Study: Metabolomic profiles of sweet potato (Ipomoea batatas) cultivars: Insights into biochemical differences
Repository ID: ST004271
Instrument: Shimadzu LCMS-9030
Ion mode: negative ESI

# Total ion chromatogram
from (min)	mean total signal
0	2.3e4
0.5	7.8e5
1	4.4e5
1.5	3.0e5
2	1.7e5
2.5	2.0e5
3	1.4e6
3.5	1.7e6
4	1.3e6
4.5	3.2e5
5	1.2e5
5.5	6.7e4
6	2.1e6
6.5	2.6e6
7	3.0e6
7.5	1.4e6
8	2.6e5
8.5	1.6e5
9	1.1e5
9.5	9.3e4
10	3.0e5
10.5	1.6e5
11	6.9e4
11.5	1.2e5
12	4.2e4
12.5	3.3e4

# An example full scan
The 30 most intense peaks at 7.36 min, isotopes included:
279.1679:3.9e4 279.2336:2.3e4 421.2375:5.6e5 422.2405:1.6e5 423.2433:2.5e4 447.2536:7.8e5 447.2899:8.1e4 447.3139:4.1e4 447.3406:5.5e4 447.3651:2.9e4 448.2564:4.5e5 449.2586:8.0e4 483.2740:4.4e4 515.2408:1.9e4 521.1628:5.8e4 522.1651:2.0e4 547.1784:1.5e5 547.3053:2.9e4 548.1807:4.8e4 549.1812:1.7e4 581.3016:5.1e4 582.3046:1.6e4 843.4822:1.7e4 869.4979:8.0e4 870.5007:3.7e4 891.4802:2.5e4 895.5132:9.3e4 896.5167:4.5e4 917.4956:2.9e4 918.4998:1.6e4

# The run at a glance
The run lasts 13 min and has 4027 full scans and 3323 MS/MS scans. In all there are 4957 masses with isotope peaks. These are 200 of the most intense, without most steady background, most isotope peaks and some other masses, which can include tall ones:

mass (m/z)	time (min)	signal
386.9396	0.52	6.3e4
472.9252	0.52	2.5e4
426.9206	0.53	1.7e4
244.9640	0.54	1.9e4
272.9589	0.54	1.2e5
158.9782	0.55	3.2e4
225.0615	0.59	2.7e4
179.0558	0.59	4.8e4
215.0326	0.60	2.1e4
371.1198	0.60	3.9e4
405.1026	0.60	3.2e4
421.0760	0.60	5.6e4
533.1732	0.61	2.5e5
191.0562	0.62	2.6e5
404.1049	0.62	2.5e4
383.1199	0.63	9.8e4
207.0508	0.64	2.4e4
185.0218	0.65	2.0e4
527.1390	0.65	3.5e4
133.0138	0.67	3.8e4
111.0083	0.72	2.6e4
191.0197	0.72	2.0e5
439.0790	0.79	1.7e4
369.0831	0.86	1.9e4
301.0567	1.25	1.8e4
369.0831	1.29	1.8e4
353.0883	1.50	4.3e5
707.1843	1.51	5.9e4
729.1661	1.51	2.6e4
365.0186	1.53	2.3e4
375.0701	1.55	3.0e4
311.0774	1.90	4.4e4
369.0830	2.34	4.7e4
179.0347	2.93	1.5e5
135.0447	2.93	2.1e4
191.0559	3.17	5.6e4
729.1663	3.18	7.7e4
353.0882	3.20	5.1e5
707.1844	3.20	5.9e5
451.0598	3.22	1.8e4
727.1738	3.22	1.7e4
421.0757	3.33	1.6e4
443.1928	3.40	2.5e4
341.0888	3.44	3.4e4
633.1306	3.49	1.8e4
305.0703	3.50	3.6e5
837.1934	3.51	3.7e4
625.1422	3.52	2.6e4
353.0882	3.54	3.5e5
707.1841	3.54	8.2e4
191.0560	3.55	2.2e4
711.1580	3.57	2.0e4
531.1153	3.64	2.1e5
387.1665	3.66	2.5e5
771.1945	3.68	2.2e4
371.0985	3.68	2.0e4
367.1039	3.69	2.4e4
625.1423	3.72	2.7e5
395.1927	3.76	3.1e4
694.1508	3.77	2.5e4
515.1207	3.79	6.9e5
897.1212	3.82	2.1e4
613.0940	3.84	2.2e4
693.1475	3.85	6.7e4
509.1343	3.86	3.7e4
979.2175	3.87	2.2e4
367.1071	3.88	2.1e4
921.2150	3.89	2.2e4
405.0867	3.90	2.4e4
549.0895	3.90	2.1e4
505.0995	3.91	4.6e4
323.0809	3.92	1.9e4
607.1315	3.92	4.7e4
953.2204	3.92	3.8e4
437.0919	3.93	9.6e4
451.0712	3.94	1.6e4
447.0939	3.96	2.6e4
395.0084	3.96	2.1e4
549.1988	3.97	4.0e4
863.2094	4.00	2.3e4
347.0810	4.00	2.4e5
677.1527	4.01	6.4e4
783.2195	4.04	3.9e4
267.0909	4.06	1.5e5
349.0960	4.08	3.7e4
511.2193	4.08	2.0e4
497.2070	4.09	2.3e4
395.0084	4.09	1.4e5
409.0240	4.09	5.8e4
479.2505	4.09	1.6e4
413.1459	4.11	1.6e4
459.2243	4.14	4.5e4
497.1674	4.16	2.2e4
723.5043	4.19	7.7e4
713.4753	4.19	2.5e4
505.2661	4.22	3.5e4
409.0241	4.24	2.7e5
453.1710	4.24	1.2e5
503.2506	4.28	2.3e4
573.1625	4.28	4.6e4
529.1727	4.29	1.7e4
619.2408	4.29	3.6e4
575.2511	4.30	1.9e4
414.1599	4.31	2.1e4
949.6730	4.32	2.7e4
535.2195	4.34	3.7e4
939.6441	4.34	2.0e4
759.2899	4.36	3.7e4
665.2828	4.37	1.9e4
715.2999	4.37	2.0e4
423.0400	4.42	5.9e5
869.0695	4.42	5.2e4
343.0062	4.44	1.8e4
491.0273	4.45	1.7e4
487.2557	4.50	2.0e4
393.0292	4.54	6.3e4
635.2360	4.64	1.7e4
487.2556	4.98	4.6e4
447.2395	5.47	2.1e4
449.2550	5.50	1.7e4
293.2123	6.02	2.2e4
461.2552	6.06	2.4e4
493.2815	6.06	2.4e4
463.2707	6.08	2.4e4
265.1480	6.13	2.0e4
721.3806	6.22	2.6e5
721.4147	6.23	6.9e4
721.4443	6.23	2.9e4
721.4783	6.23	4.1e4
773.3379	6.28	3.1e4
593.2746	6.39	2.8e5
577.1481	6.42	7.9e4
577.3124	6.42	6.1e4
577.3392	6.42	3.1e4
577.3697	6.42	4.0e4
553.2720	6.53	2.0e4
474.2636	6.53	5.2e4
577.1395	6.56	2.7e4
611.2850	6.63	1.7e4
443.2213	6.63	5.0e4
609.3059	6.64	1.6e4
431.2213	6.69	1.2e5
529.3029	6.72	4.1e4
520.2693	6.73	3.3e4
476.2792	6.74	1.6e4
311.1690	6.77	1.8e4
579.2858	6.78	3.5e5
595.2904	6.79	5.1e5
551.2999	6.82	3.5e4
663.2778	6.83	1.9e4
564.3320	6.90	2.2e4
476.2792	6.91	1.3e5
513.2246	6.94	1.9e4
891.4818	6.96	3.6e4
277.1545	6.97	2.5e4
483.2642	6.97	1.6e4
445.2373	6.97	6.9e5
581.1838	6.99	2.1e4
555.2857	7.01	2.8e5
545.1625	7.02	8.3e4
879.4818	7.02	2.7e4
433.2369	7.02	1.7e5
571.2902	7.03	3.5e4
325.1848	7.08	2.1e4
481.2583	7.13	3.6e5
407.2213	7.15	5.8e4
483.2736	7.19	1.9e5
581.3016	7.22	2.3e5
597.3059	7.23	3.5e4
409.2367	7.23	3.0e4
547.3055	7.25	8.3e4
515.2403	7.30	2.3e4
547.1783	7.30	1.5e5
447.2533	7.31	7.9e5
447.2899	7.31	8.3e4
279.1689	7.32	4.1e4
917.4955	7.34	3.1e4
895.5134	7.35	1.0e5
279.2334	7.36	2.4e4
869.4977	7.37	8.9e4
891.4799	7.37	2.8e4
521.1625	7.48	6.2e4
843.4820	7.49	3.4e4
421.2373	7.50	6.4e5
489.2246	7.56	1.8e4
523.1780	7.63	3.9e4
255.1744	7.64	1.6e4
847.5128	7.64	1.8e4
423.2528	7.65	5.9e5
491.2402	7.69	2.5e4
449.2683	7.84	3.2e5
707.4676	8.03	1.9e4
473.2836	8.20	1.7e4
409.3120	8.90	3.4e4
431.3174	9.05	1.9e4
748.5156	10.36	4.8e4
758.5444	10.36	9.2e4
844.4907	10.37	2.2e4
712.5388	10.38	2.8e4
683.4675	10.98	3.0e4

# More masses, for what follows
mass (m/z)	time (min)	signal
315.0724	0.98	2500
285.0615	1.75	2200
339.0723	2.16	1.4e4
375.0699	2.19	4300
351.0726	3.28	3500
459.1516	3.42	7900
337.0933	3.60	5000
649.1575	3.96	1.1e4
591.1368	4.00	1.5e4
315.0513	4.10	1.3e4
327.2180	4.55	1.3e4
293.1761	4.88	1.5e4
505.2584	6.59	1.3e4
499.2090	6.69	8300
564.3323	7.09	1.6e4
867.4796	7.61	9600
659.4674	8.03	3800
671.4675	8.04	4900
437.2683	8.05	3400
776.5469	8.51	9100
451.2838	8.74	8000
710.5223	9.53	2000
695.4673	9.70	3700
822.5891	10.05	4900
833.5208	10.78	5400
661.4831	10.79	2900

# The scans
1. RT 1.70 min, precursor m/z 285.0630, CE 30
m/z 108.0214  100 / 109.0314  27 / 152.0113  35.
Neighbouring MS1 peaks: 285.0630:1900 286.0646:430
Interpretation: [M-H]- of C12H14O8; a weak lead is O=C(O)c1cc(OC2OCC(O)C(O)C2O)ccc1O or something close to it. Likely class: Organooxygen compounds.
Candidates for C12H14O8 [M-H]-, with the chance of each: O=C(O)c1cc(OC2OCC(O)C(O)C2O)ccc1O (41%) | 2,3-dihydroxybenzoic acid, O=C(O)c1cccc(OC2OCC(O)C(O)C2O)c1O (4%) | none of these (55%)
Assigned peaks: m/z 152.0113 C7H4O4-• | m/z 108.0214 C6H4O2-•

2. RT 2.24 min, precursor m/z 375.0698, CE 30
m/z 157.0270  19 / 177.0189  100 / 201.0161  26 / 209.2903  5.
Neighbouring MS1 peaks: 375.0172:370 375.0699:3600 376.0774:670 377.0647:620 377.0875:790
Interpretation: Tentatively Cryptochlorogenic acid, O=C(C=Cc1ccc(O)c(O)c1)OC1C(O)CC(O)(C(=O)O)CC1O (C16H18O9, [M+Na-2H]-). This ion alone may not settle the call.
Assigned peaks: m/z 201.0161 C9H6NaO4- | m/z 177.0189 C9H5O4- | m/z 157.0270 C8H6NaO2-

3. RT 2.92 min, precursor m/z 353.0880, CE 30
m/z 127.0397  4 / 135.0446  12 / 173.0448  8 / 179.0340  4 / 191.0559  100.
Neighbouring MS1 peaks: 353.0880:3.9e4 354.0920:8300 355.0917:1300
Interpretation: Chlorogenic Acid, C16H18O9, [M-H]-, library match (level 2). SMILES O=C(C=Cc1ccc(O)c(O)c1)OC1CC(O)(C(=O)O)CC(O)C1O.
Assigned peaks: m/z 191.0559 C7H11O6- quinate | m/z 173.0448 C7H9O5- | m/z 135.0446 C8H7O2- | m/z 127.0397 C6H7O3-

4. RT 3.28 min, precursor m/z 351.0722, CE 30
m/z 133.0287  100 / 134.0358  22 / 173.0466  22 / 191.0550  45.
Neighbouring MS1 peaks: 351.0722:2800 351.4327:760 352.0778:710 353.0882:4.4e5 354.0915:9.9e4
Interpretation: [M-H]- of C16H16O9; a weak lead is Chlorogenoquinone (Not validated), O=C(C=CC1=CC(=O)C(=O)C=C1)OC1CC(O)(C(=O)O)CC(O)C1O or something close to it.
Candidates for C16H16O9 [M-H]-, with the chance of each: Chlorogenoquinone (Not validated), O=C(C=CC1=CC(=O)C(=O)C=C1)OC1CC(O)(C(=O)O)CC(O)C1O (18%) | none of these (82%)
Assigned peaks: m/z 133.0287 C8H5O2-

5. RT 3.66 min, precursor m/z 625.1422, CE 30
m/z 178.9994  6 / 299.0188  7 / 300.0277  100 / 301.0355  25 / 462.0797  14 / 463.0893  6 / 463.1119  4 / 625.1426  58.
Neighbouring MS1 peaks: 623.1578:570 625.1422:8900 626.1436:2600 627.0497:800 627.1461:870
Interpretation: [M-H]- of C27H30O17; probably Quercetin 3-O-sophoroside, O=c1c(OC2OC(CO)C(O)C(O)C2OC2OC(CO)C(O)C(O)C2O)c(-c2ccc(O)c(O)c2)oc2cc(O)cc(O)c12 or a near isomer. Likely class: Flavonoids.
Candidates for C27H30O17 [M-H]-, with the chance of each: Quercetin 3-O-sophoroside, O=c1c(OC2OC(CO)C(O)C(O)C2OC2OC(CO)C(O)C(O)C2O)c(-c2ccc(O)c(O)c2)oc2cc(O)cc(O)c12 (11%) | none of these (89%)
Assigned peaks: m/z 625.1426 C27H29O17- (precursor) | m/z 463.0893 C21H19O12- | m/z 462.0797 C21H18O12-• | m/z 301.0355 C15H9O7- | m/z 300.0277 C15H8O7-•

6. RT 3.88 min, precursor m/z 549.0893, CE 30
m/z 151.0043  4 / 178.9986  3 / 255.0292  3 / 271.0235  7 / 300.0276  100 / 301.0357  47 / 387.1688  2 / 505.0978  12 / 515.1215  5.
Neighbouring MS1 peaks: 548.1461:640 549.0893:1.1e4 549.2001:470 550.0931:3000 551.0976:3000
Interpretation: C24H22O15, seen as [M-H]-. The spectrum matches Quercetin 3-O-malonylglucoside, C1(O)C(COC(=O)CC(=O)O)OC(Oc2c(-c3ccc(O)c(O)c3)oc3cc(O)cc(O)c3c2=O)C(O)C1O (MSI level 2). Isomers are not excluded.
Assigned peaks: m/z 301.0357 C15H9O7- | m/z 300.0276 C15H8O7-•

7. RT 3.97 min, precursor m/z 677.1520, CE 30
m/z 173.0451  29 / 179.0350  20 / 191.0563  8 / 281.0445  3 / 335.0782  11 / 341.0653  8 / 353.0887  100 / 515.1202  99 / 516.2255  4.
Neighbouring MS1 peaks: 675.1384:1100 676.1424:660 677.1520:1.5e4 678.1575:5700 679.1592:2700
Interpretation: Tentative: 3,4,5-tricaffeoylquinic acid (C34H30O15, [M-H]-), O=C(C=Cc1ccc(O)c(O)c1)OC1CC(O)(C(=O)O)CC(OC(=O)C=Cc2ccc(O)c(O)c2)C1OC(=O)C=Cc1ccc(O)c(O)c1, or a close isomer.
Assigned peaks: m/z 515.1202 C25H23O12- | m/z 353.0887 C16H17O9- | m/z 335.0782 C16H15O8- | m/z 179.0350 C9H7O4- | m/z 173.0451 C7H9O5-

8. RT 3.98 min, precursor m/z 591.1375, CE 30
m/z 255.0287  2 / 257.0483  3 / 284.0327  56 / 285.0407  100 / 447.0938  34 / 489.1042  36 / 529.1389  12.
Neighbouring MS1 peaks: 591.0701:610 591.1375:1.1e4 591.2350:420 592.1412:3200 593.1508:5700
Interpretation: C27H28O15, [M-H]-: C1(O)C(Oc2c(-c3ccc(O)cc3)oc3cc(O)cc(O)c3c2=O)OC(COC(=O)CC(C)(O)CC(=O)O)C(O)C1O or an isomer (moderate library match).
Assigned peaks: m/z 489.1042 C23H21O12- | m/z 447.0938 C21H19O11- | m/z 285.0407 C15H9O6- | m/z 284.0327 C15H8O6-•

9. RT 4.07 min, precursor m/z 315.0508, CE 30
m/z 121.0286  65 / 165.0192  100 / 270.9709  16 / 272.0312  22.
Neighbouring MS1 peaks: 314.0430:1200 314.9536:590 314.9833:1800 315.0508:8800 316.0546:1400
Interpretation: [M-H]- of C16H12O7; probably Rhamnetin, COc1cc(O)c2c(=O)c(O)c(-c3ccc(O)c(O)c3)oc2c1 or a near isomer. Likely class: Flavonoids.
Candidates for C16H12O7 [M-H]-, with the chance of each: Rhamnetin, COc1cc(O)c2c(=O)c(O)c(-c3ccc(O)c(O)c3)oc2c1 (41%) | Azaleatin, COc1cc(O)cc2oc(-c3ccc(O)c(O)c3)c(O)c(=O)c12 (3%) | none of these (56%)
Assigned peaks: m/z 272.0312 C14H8O6-• | m/z 165.0192 C8H5O4- | m/z 121.0286 C7H5O2-

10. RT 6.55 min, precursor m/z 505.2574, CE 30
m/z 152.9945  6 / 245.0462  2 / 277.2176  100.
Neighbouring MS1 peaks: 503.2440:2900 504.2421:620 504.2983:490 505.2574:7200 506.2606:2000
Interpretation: Lipid LPG 18:3 (C24H43O9P, [M-H]-); chains and positions are not fixed.
Assigned peaks: m/z 277.2176 C18H29O2-

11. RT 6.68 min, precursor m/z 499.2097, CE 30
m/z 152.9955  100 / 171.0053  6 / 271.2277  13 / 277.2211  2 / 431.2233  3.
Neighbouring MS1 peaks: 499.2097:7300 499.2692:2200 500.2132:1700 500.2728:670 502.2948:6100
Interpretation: Probably LPA 18:3, C21H37O7P, as [M-H+HCOONa]-. This ion alone may not settle the call.
Assigned peaks: m/z 271.2277 C16H31O3-

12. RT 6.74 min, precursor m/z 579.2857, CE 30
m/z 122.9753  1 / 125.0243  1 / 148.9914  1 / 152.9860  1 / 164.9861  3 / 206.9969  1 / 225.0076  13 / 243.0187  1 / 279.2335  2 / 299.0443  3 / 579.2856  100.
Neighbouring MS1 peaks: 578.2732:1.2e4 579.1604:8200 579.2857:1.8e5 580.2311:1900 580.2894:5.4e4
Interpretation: Probably SQMG 18:2, C27H48O11S, as [M-H]-.
Assigned peaks: m/z 579.2856 C27H47O11S- (precursor) | m/z 299.0443 C9H15O9S- | m/z 279.2335 C18H31O2- | m/z 243.0187 C6H11O8S- | m/z 225.0076 C6H9O7S- | m/z 206.9969 C6H7O6S- | m/z 164.9861 C4H5O5S- | m/z 152.9860 C3H5O5S- | m/z 148.9914 C4H5O4S- | m/z 125.0243 C6H5O3- | m/z 122.9753 C2H3O4S-

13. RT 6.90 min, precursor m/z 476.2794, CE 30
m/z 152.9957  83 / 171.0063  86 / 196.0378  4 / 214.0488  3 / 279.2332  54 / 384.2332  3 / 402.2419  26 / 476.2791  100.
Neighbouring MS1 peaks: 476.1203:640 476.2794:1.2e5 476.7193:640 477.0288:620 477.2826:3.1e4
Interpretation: [M-H]- of LPE 18:2, C23H44NO7P (rule-based lipid annotation).
Assigned peaks: m/z 476.2791 C23H43NO7P- (precursor) | m/z 402.2419 C20H37NO5P- (loss of C3H6O2) | m/z 279.2332 C18H31O2- | m/z 196.0378 C5H11NO5P- | m/z 171.0063 C3H8O6P- | m/z 152.9957 C3H6O5P-

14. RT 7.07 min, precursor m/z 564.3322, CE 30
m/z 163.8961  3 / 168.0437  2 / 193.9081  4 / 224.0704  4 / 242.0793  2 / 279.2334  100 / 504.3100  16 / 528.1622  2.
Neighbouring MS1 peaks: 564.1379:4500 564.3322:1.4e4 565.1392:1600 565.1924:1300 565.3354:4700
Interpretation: Level 3: LPC 18:2 | C26H50NO7P | [M+HCOO]-. The chain is known only by its carbons and double bonds.
Assigned peaks: m/z 504.3100 C25H47NO7P- (loss of C2H4O2) | m/z 279.2334 C18H31O2-

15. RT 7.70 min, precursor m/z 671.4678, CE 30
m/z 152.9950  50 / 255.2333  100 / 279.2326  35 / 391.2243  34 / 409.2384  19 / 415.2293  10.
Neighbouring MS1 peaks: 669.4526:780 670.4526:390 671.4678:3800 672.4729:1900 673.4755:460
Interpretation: The fragments point to phosphatidic acid: PA 16:0_18:2, C37H69O8P, [M-H]-.
Assigned peaks: m/z 391.2243 C19H36O6P- | m/z 279.2326 C18H31O2- | m/z 255.2333 C16H31O2- | m/z 152.9950 C3H6O5P-

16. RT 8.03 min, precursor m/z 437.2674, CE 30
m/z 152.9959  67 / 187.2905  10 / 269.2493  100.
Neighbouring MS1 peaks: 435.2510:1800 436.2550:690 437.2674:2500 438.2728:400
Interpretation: Probably LPA 18:0, C21H43O7P, as [M-H]-.
Assigned peaks: m/z 269.2493 C17H33O2- | m/z 152.9959 C3H6O5P-

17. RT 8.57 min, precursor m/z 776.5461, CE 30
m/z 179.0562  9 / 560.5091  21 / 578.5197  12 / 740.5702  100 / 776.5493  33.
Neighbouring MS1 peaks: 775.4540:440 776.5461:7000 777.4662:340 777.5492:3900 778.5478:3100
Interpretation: Probably HexCer 36:2;O3, C42H79NO9, as [M+Cl]-.
Assigned peaks: m/z 776.5493 C42H79ClNO9- (precursor) | m/z 740.5702 C42H78NO9- (loss of HCl) | m/z 560.5091 C38H69Cl-• | m/z 179.0562 C6H11O6-

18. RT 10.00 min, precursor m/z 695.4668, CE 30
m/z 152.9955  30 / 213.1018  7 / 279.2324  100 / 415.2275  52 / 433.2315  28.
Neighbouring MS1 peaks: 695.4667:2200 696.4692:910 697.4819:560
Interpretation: Fragments are those of a phosphatidic acid. Mass fits PA 18:2_18:2, C39H69O8P, as [M-H]-.
Assigned peaks: m/z 279.2324 C18H31O2- | m/z 152.9955 C3H6O5P-

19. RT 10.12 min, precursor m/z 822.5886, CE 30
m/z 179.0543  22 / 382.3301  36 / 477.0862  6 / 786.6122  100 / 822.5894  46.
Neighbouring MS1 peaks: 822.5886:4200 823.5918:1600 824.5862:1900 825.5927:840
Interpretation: Tentatively the lipid HexCer 38:1;O4 (C44H85NO10, [M+Cl]-). This ion alone may not settle the call.
Assigned peaks: m/z 822.5894 C44H85ClNO10- (precursor) | m/z 786.6122 C44H84NO10- (loss of HCl)

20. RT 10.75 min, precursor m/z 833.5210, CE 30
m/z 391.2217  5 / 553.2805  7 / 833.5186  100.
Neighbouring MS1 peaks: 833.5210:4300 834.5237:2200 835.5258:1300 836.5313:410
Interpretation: Probably PI 34:2, C43H79O13P, as [M-H]-. A better scan would help confirm this.
Assigned peaks: m/z 833.5186 C43H78O13P- (precursor) | m/z 553.2805 C25H46O11P-

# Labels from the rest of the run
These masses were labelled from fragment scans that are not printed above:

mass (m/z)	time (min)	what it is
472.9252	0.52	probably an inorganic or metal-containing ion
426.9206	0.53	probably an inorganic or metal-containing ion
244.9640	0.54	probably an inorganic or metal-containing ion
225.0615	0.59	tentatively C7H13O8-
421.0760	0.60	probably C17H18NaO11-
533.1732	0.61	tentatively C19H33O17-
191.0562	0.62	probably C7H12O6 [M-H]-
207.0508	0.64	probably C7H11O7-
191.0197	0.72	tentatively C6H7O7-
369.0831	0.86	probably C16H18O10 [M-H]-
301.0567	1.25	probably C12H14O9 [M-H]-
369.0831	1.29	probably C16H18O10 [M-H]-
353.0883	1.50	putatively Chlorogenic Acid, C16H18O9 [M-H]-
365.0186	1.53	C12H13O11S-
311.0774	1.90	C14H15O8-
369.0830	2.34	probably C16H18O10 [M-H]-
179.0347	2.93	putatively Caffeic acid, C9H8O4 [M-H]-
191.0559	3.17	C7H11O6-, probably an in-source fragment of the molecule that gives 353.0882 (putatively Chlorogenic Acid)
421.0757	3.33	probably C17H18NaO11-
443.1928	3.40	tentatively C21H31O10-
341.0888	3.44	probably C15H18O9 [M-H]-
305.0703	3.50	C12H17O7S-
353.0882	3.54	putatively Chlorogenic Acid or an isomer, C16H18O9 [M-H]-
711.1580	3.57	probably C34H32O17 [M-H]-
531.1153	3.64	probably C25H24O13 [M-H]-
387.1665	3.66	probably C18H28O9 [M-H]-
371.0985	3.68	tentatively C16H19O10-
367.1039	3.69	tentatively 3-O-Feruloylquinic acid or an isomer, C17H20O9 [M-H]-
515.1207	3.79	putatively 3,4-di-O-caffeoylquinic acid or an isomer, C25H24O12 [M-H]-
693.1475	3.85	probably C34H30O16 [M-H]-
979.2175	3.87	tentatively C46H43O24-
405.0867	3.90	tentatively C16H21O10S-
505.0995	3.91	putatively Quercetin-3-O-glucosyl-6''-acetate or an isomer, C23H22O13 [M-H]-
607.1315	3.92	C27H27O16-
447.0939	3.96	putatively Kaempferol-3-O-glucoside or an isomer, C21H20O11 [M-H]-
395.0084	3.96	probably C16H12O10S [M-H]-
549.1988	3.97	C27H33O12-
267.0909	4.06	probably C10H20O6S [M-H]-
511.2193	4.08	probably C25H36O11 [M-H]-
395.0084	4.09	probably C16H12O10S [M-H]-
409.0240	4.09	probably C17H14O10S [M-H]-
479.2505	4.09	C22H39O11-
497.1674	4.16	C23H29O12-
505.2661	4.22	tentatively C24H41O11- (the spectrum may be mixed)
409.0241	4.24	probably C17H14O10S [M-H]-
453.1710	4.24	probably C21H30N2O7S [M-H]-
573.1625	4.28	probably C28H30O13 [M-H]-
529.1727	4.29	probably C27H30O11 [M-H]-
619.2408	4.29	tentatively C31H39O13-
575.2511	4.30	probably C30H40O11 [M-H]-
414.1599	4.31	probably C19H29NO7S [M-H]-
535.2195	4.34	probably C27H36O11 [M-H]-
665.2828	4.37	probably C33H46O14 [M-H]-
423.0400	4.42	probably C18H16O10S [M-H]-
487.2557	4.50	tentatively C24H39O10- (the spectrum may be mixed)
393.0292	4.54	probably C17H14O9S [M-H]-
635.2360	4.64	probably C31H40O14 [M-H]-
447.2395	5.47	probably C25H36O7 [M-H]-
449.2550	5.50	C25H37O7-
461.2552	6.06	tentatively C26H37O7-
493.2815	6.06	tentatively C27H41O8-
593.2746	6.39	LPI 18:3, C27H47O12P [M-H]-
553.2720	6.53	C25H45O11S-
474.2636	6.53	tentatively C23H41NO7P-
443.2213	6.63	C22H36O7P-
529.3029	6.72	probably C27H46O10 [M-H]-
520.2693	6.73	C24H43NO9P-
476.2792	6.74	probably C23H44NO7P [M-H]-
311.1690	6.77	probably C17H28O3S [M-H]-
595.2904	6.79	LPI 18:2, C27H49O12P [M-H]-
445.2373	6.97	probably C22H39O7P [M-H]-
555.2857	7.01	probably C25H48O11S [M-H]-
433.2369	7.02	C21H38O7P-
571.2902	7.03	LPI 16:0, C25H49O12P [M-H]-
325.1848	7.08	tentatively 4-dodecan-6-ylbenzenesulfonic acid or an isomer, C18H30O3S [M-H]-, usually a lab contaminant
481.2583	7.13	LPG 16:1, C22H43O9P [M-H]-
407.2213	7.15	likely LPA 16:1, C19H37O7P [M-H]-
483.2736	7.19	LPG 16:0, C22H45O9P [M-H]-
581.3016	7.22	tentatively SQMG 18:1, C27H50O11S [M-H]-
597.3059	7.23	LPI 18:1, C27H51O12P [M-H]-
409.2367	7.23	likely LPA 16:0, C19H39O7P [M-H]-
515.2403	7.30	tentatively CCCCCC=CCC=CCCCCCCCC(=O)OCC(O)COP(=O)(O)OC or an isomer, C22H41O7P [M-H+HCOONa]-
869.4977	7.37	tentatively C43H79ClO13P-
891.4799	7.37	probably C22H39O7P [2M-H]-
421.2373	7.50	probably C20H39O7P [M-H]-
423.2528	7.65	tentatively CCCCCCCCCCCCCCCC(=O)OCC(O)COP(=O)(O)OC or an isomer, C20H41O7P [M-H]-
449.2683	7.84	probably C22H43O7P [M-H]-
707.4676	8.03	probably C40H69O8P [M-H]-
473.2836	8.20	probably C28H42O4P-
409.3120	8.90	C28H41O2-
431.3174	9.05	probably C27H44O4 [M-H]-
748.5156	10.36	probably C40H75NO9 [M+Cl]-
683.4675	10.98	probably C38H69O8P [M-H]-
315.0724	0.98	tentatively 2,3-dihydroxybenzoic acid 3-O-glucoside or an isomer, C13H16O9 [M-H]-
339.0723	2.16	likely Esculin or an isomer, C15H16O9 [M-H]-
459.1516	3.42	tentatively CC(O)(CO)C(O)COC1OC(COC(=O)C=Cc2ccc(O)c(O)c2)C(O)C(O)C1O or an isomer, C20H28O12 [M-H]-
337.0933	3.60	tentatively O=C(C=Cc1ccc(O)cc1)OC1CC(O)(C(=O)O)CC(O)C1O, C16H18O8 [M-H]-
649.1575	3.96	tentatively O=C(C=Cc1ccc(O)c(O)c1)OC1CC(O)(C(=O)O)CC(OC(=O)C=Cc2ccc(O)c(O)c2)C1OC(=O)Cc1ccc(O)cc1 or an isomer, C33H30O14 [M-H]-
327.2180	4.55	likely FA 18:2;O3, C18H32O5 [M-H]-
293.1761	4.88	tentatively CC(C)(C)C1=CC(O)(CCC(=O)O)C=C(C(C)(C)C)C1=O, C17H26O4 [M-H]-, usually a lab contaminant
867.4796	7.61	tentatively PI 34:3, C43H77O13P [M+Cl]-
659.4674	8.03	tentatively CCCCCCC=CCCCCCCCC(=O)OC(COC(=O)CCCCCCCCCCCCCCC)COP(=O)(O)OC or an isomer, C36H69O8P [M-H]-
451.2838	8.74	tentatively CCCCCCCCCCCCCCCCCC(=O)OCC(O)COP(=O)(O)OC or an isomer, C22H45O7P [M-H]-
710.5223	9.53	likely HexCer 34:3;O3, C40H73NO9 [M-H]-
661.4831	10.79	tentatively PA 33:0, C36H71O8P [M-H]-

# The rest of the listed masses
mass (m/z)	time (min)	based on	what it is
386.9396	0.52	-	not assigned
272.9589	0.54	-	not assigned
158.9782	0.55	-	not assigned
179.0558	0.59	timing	probably [M-H]- of the molecule that gives 225.0615 (tentatively C6H12O6)
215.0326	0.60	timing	probably [M+Cl]- of the molecule that gives 225.0615 (tentatively C6H12O6)
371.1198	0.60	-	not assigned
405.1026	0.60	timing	probably [2M+Na-2H]- of the molecule that gives 191.0562 (C7H12O6)
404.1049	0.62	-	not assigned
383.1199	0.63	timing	probably [2M-H]- of the molecule that gives 191.0562 (C7H12O6)
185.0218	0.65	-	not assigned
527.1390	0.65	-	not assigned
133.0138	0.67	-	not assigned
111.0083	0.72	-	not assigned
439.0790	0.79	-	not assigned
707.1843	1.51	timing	probably [2M-H]- of the molecule that gives 353.0883 (putatively Chlorogenic Acid)
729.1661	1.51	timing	probably [2M+Na-2H]- of the molecule that gives 353.0883 (putatively Chlorogenic Acid)
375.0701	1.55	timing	probably [M+Na-2H]- of the molecule that gives 353.0883 (putatively Chlorogenic Acid)
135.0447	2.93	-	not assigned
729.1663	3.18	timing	probably [2M+Na-2H]- of the molecule that gives 353.0882 (putatively Chlorogenic Acid)
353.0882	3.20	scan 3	putatively Chlorogenic Acid, C16H18O9 [M-H]-
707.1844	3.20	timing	probably [2M-H]- of the molecule that gives 353.0882 (putatively Chlorogenic Acid)
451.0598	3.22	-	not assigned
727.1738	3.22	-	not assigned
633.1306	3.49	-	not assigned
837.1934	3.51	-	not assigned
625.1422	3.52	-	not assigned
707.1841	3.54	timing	probably [2M-H]- of the molecule that gives 353.0882 (putatively Chlorogenic Acid or an isomer)
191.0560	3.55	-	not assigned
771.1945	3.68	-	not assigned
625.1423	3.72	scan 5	likely Quercetin 3-O-sophoroside or an isomer, C27H30O17 [M-H]-
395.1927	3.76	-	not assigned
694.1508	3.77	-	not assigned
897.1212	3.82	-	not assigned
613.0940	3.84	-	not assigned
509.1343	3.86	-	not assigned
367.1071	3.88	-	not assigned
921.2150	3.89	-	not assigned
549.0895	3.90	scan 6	putatively Quercetin 3-O-malonylglucoside or an isomer, C24H22O15 [M-H]-
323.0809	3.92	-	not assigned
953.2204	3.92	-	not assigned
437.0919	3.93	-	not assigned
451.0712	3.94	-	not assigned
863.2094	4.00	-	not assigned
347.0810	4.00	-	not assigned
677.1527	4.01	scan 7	tentatively 3,4,5-tricaffeoylquinic acid or an isomer, C34H30O15 [M-H]-
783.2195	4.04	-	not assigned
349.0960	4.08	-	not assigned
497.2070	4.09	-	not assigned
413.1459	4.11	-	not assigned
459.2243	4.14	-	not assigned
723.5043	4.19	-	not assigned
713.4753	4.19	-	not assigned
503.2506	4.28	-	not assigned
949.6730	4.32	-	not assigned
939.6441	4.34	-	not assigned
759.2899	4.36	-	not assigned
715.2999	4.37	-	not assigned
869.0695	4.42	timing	probably [2M+Na-2H]- of the molecule that gives 423.0400 (C18H16O10S)
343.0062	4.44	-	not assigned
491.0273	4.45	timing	probably [M-H+HCOONa]- of the molecule that gives 423.0400 (C18H16O10S)
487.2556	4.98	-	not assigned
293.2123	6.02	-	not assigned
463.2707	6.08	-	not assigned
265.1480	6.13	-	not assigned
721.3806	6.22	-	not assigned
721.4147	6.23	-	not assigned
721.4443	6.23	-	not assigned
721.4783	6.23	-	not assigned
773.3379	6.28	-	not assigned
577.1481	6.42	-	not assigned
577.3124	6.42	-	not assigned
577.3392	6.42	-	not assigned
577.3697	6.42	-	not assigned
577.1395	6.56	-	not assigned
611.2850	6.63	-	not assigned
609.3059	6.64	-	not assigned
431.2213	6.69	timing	probably [M-H]- of the molecule that gives 499.2090 (likely LPA 18:3)
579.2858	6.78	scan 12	likely SQMG 18:2, C27H48O11S [M-H]-
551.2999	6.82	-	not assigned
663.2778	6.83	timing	probably [M-H+HCOONa]- of the molecule that gives 595.2904 (LPI 18:2)
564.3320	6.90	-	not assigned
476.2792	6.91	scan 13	LPE 18:2, C23H44NO7P [M-H]-
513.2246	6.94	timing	probably [M-H+HCOONa]- of the molecule that gives 445.2373 (C22H39O7P)
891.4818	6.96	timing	probably [2M-H]- of the molecule that gives 445.2373 (C22H39O7P)
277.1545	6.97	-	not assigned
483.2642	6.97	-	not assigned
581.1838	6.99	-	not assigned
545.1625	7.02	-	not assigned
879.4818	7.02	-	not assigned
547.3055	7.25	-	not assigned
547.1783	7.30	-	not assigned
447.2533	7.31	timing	probably [M-H]- of the molecule that gives 515.2403 (tentatively CCCCCC=CCC=CCCCCCCCC(=O)OCC(O)COP(=O)(O)OC or an isomer)
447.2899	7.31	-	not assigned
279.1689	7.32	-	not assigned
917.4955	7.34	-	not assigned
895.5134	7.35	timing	probably [2M-H]- of the molecule that gives 515.2403 (tentatively CCCCCC=CCC=CCCCCCCCC(=O)OCC(O)COP(=O)(O)OC or an isomer)
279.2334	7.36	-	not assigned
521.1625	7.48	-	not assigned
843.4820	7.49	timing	probably [2M-H]- of the molecule that gives 421.2373 (C20H39O7P)
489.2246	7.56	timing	probably [M-H+HCOONa]- of the molecule that gives 421.2373 (C20H39O7P)
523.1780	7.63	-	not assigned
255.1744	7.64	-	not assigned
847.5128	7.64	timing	probably [2M-H]- of the molecule that gives 423.2528 (tentatively CCCCCCCCCCCCCCCC(=O)OCC(O)COP(=O)(O)OC or an isomer)
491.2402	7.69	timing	probably [M-H+HCOONa]- of the molecule that gives 423.2528 (tentatively CCCCCCCCCCCCCCCC(=O)OCC(O)COP(=O)(O)OC or an isomer)
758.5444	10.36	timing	probably [M+HCOO]- of the molecule that gives 748.5156 (C40H75NO9)
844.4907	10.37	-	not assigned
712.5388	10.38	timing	probably [M-H]- of the molecule that gives 748.5156 (C40H75NO9)
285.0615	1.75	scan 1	tentatively O=C(O)c1cc(OC2OCC(O)C(O)C2O)ccc1O or an isomer, C12H14O8 [M-H]-
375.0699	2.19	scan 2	tentatively Cryptochlorogenic acid, C16H18O9 [M+Na-2H]-
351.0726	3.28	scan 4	tentatively Chlorogenoquinone (Not validated) or an isomer, C16H16O9 [M-H]-
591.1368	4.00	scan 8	tentatively CC(O)(CC(=O)O)CC(=O)OCC1OC(Oc2c(-c3ccc(O)cc3)oc3cc(O)cc(O)c3c2=O)C(O)C(O)C1O or an isomer, C27H28O15 [M-H]-
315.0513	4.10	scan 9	likely Rhamnetin or an isomer, C16H12O7 [M-H]-
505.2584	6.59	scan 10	LPG 18:3, C24H43O9P [M-H]-
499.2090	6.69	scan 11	likely LPA 18:3, C21H37O7P [M-H+HCOONa]-
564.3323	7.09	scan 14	LPC 18:2, C26H50NO7P [M+HCOO]-
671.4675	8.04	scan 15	PA 16:0_18:2, C37H69O8P [M-H]-
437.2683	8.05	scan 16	likely LPA 18:0, C21H43O7P [M-H]-
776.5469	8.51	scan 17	likely HexCer 36:2;O3, C42H79NO9 [M+Cl]-
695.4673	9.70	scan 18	PA 18:2_18:2, C39H69O8P [M-H]-
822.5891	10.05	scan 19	tentatively HexCer 38:1;O4, C44H85NO10 [M+Cl]-
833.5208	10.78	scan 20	likely PI 34:2, C43H79O13P [M-H]-

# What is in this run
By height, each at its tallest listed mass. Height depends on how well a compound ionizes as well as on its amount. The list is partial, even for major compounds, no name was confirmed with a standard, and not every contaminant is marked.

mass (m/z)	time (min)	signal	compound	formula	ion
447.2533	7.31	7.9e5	tentatively CCCCCC=CCC=CCCCCCCCC(=O)OCC(O)COP(=O)(O)OC or an isomer	C22H41O7P	probably [M-H]-
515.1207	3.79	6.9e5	putatively 3,4-di-O-caffeoylquinic acid or an isomer	C25H24O12	[M-H]-
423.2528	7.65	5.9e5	tentatively CCCCCCCCCCCCCCCC(=O)OCC(O)COP(=O)(O)OC or an isomer	C20H41O7P	[M-H]-
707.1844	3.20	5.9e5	putatively Chlorogenic Acid	C16H18O9	probably [2M-H]-
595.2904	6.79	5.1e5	LPI 18:2	C27H49O12P	[M-H]-
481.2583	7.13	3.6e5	LPG 16:1	C22H43O9P	[M-H]-
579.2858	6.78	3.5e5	likely SQMG 18:2	C27H48O11S	[M-H]-
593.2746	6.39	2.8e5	LPI 18:3	C27H47O12P	[M-H]-
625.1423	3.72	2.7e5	likely Quercetin 3-O-sophoroside or an isomer	C27H30O17	[M-H]-
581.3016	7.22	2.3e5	tentatively SQMG 18:1	C27H50O11S	[M-H]-
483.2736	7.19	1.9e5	LPG 16:0	C22H45O9P	[M-H]-
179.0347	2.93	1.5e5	putatively Caffeic acid	C9H8O4	[M-H]-
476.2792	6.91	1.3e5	LPE 18:2	C23H44NO7P	[M-H]-
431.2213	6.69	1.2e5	likely LPA 18:3	C21H37O7P	probably [M-H]-
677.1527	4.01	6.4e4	tentatively 3,4,5-tricaffeoylquinic acid or an isomer	C34H30O15	[M-H]-
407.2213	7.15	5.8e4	likely LPA 16:1	C19H37O7P	[M-H]-
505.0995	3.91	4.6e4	putatively Quercetin-3-O-glucosyl-6''-acetate or an isomer	C23H22O13	[M-H]-
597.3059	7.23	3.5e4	LPI 18:1	C27H51O12P	[M-H]-
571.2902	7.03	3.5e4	LPI 16:0	C25H49O12P	[M-H]-
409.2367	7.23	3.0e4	likely LPA 16:0	C19H39O7P	[M-H]-
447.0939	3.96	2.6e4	putatively Kaempferol-3-O-glucoside or an isomer	C21H20O11	[M-H]-
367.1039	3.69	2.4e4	tentatively 3-O-Feruloylquinic acid or an isomer	C17H20O9	[M-H]-
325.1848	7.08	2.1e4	tentatively 4-dodecan-6-ylbenzenesulfonic acid or an isomer, usually a lab contaminant	C18H30O3S	[M-H]-
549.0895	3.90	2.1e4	putatively Quercetin 3-O-malonylglucoside or an isomer	C24H22O15	[M-H]-
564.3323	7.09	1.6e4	LPC 18:2	C26H50NO7P	[M+HCOO]-
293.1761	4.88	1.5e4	tentatively CC(C)(C)C1=CC(O)(CCC(=O)O)C=C(C(C)(C)C)C1=O, usually a lab contaminant	C17H26O4	[M-H]-
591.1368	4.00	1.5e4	tentatively CC(O)(CC(=O)O)CC(=O)OCC1OC(Oc2c(-c3ccc(O)cc3)oc3cc(O)cc(O)c3c2=O)C(O)C(O)C1O or an isomer	C27H28O15	[M-H]-
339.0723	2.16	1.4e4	likely Esculin or an isomer	C15H16O9	[M-H]-
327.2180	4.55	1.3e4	likely FA 18:2;O3	C18H32O5	[M-H]-
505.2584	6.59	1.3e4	LPG 18:3	C24H43O9P	[M-H]-
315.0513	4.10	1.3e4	likely Rhamnetin or an isomer	C16H12O7	[M-H]-
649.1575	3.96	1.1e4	tentatively O=C(C=Cc1ccc(O)c(O)c1)OC1CC(O)(C(=O)O)CC(OC(=O)C=Cc2ccc(O)c(O)c2)C1OC(=O)Cc1ccc(O)cc1 or an isomer	C33H30O14	[M-H]-
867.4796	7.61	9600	tentatively PI 34:3	C43H77O13P	[M+Cl]-
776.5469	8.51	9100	likely HexCer 36:2;O3	C42H79NO9	[M+Cl]-
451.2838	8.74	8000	tentatively CCCCCCCCCCCCCCCCCC(=O)OCC(O)COP(=O)(O)OC or an isomer	C22H45O7P	[M-H]-
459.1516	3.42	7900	tentatively CC(O)(CO)C(O)COC1OC(COC(=O)C=Cc2ccc(O)c(O)c2)C(O)C(O)C1O or an isomer	C20H28O12	[M-H]-
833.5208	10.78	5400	likely PI 34:2	C43H79O13P	[M-H]-
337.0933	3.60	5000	tentatively O=C(C=Cc1ccc(O)cc1)OC1CC(O)(C(=O)O)CC(O)C1O	C16H18O8	[M-H]-
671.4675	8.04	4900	PA 16:0_18:2	C37H69O8P	[M-H]-
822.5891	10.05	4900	tentatively HexCer 38:1;O4	C44H85NO10	[M+Cl]-
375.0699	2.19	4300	tentatively Cryptochlorogenic acid	C16H18O9	[M+Na-2H]-
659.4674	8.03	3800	tentatively CCCCCCC=CCCCCCCCC(=O)OC(COC(=O)CCCCCCCCCCCCCCC)COP(=O)(O)OC or an isomer	C36H69O8P	[M-H]-
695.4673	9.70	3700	PA 18:2_18:2	C39H69O8P	[M-H]-
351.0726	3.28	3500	tentatively Chlorogenoquinone (Not validated) or an isomer	C16H16O9	[M-H]-
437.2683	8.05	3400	likely LPA 18:0	C21H43O7P	[M-H]-
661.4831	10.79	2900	tentatively PA 33:0	C36H71O8P	[M-H]-
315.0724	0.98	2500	tentatively 2,3-dihydroxybenzoic acid 3-O-glucoside or an isomer	C13H16O9	[M-H]-
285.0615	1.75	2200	tentatively O=C(O)c1cc(OC2OCC(O)C(O)C2O)ccc1O or an isomer	C12H14O8	[M-H]-
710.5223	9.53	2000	likely HexCer 34:3;O3	C40H73NO9	[M-H]-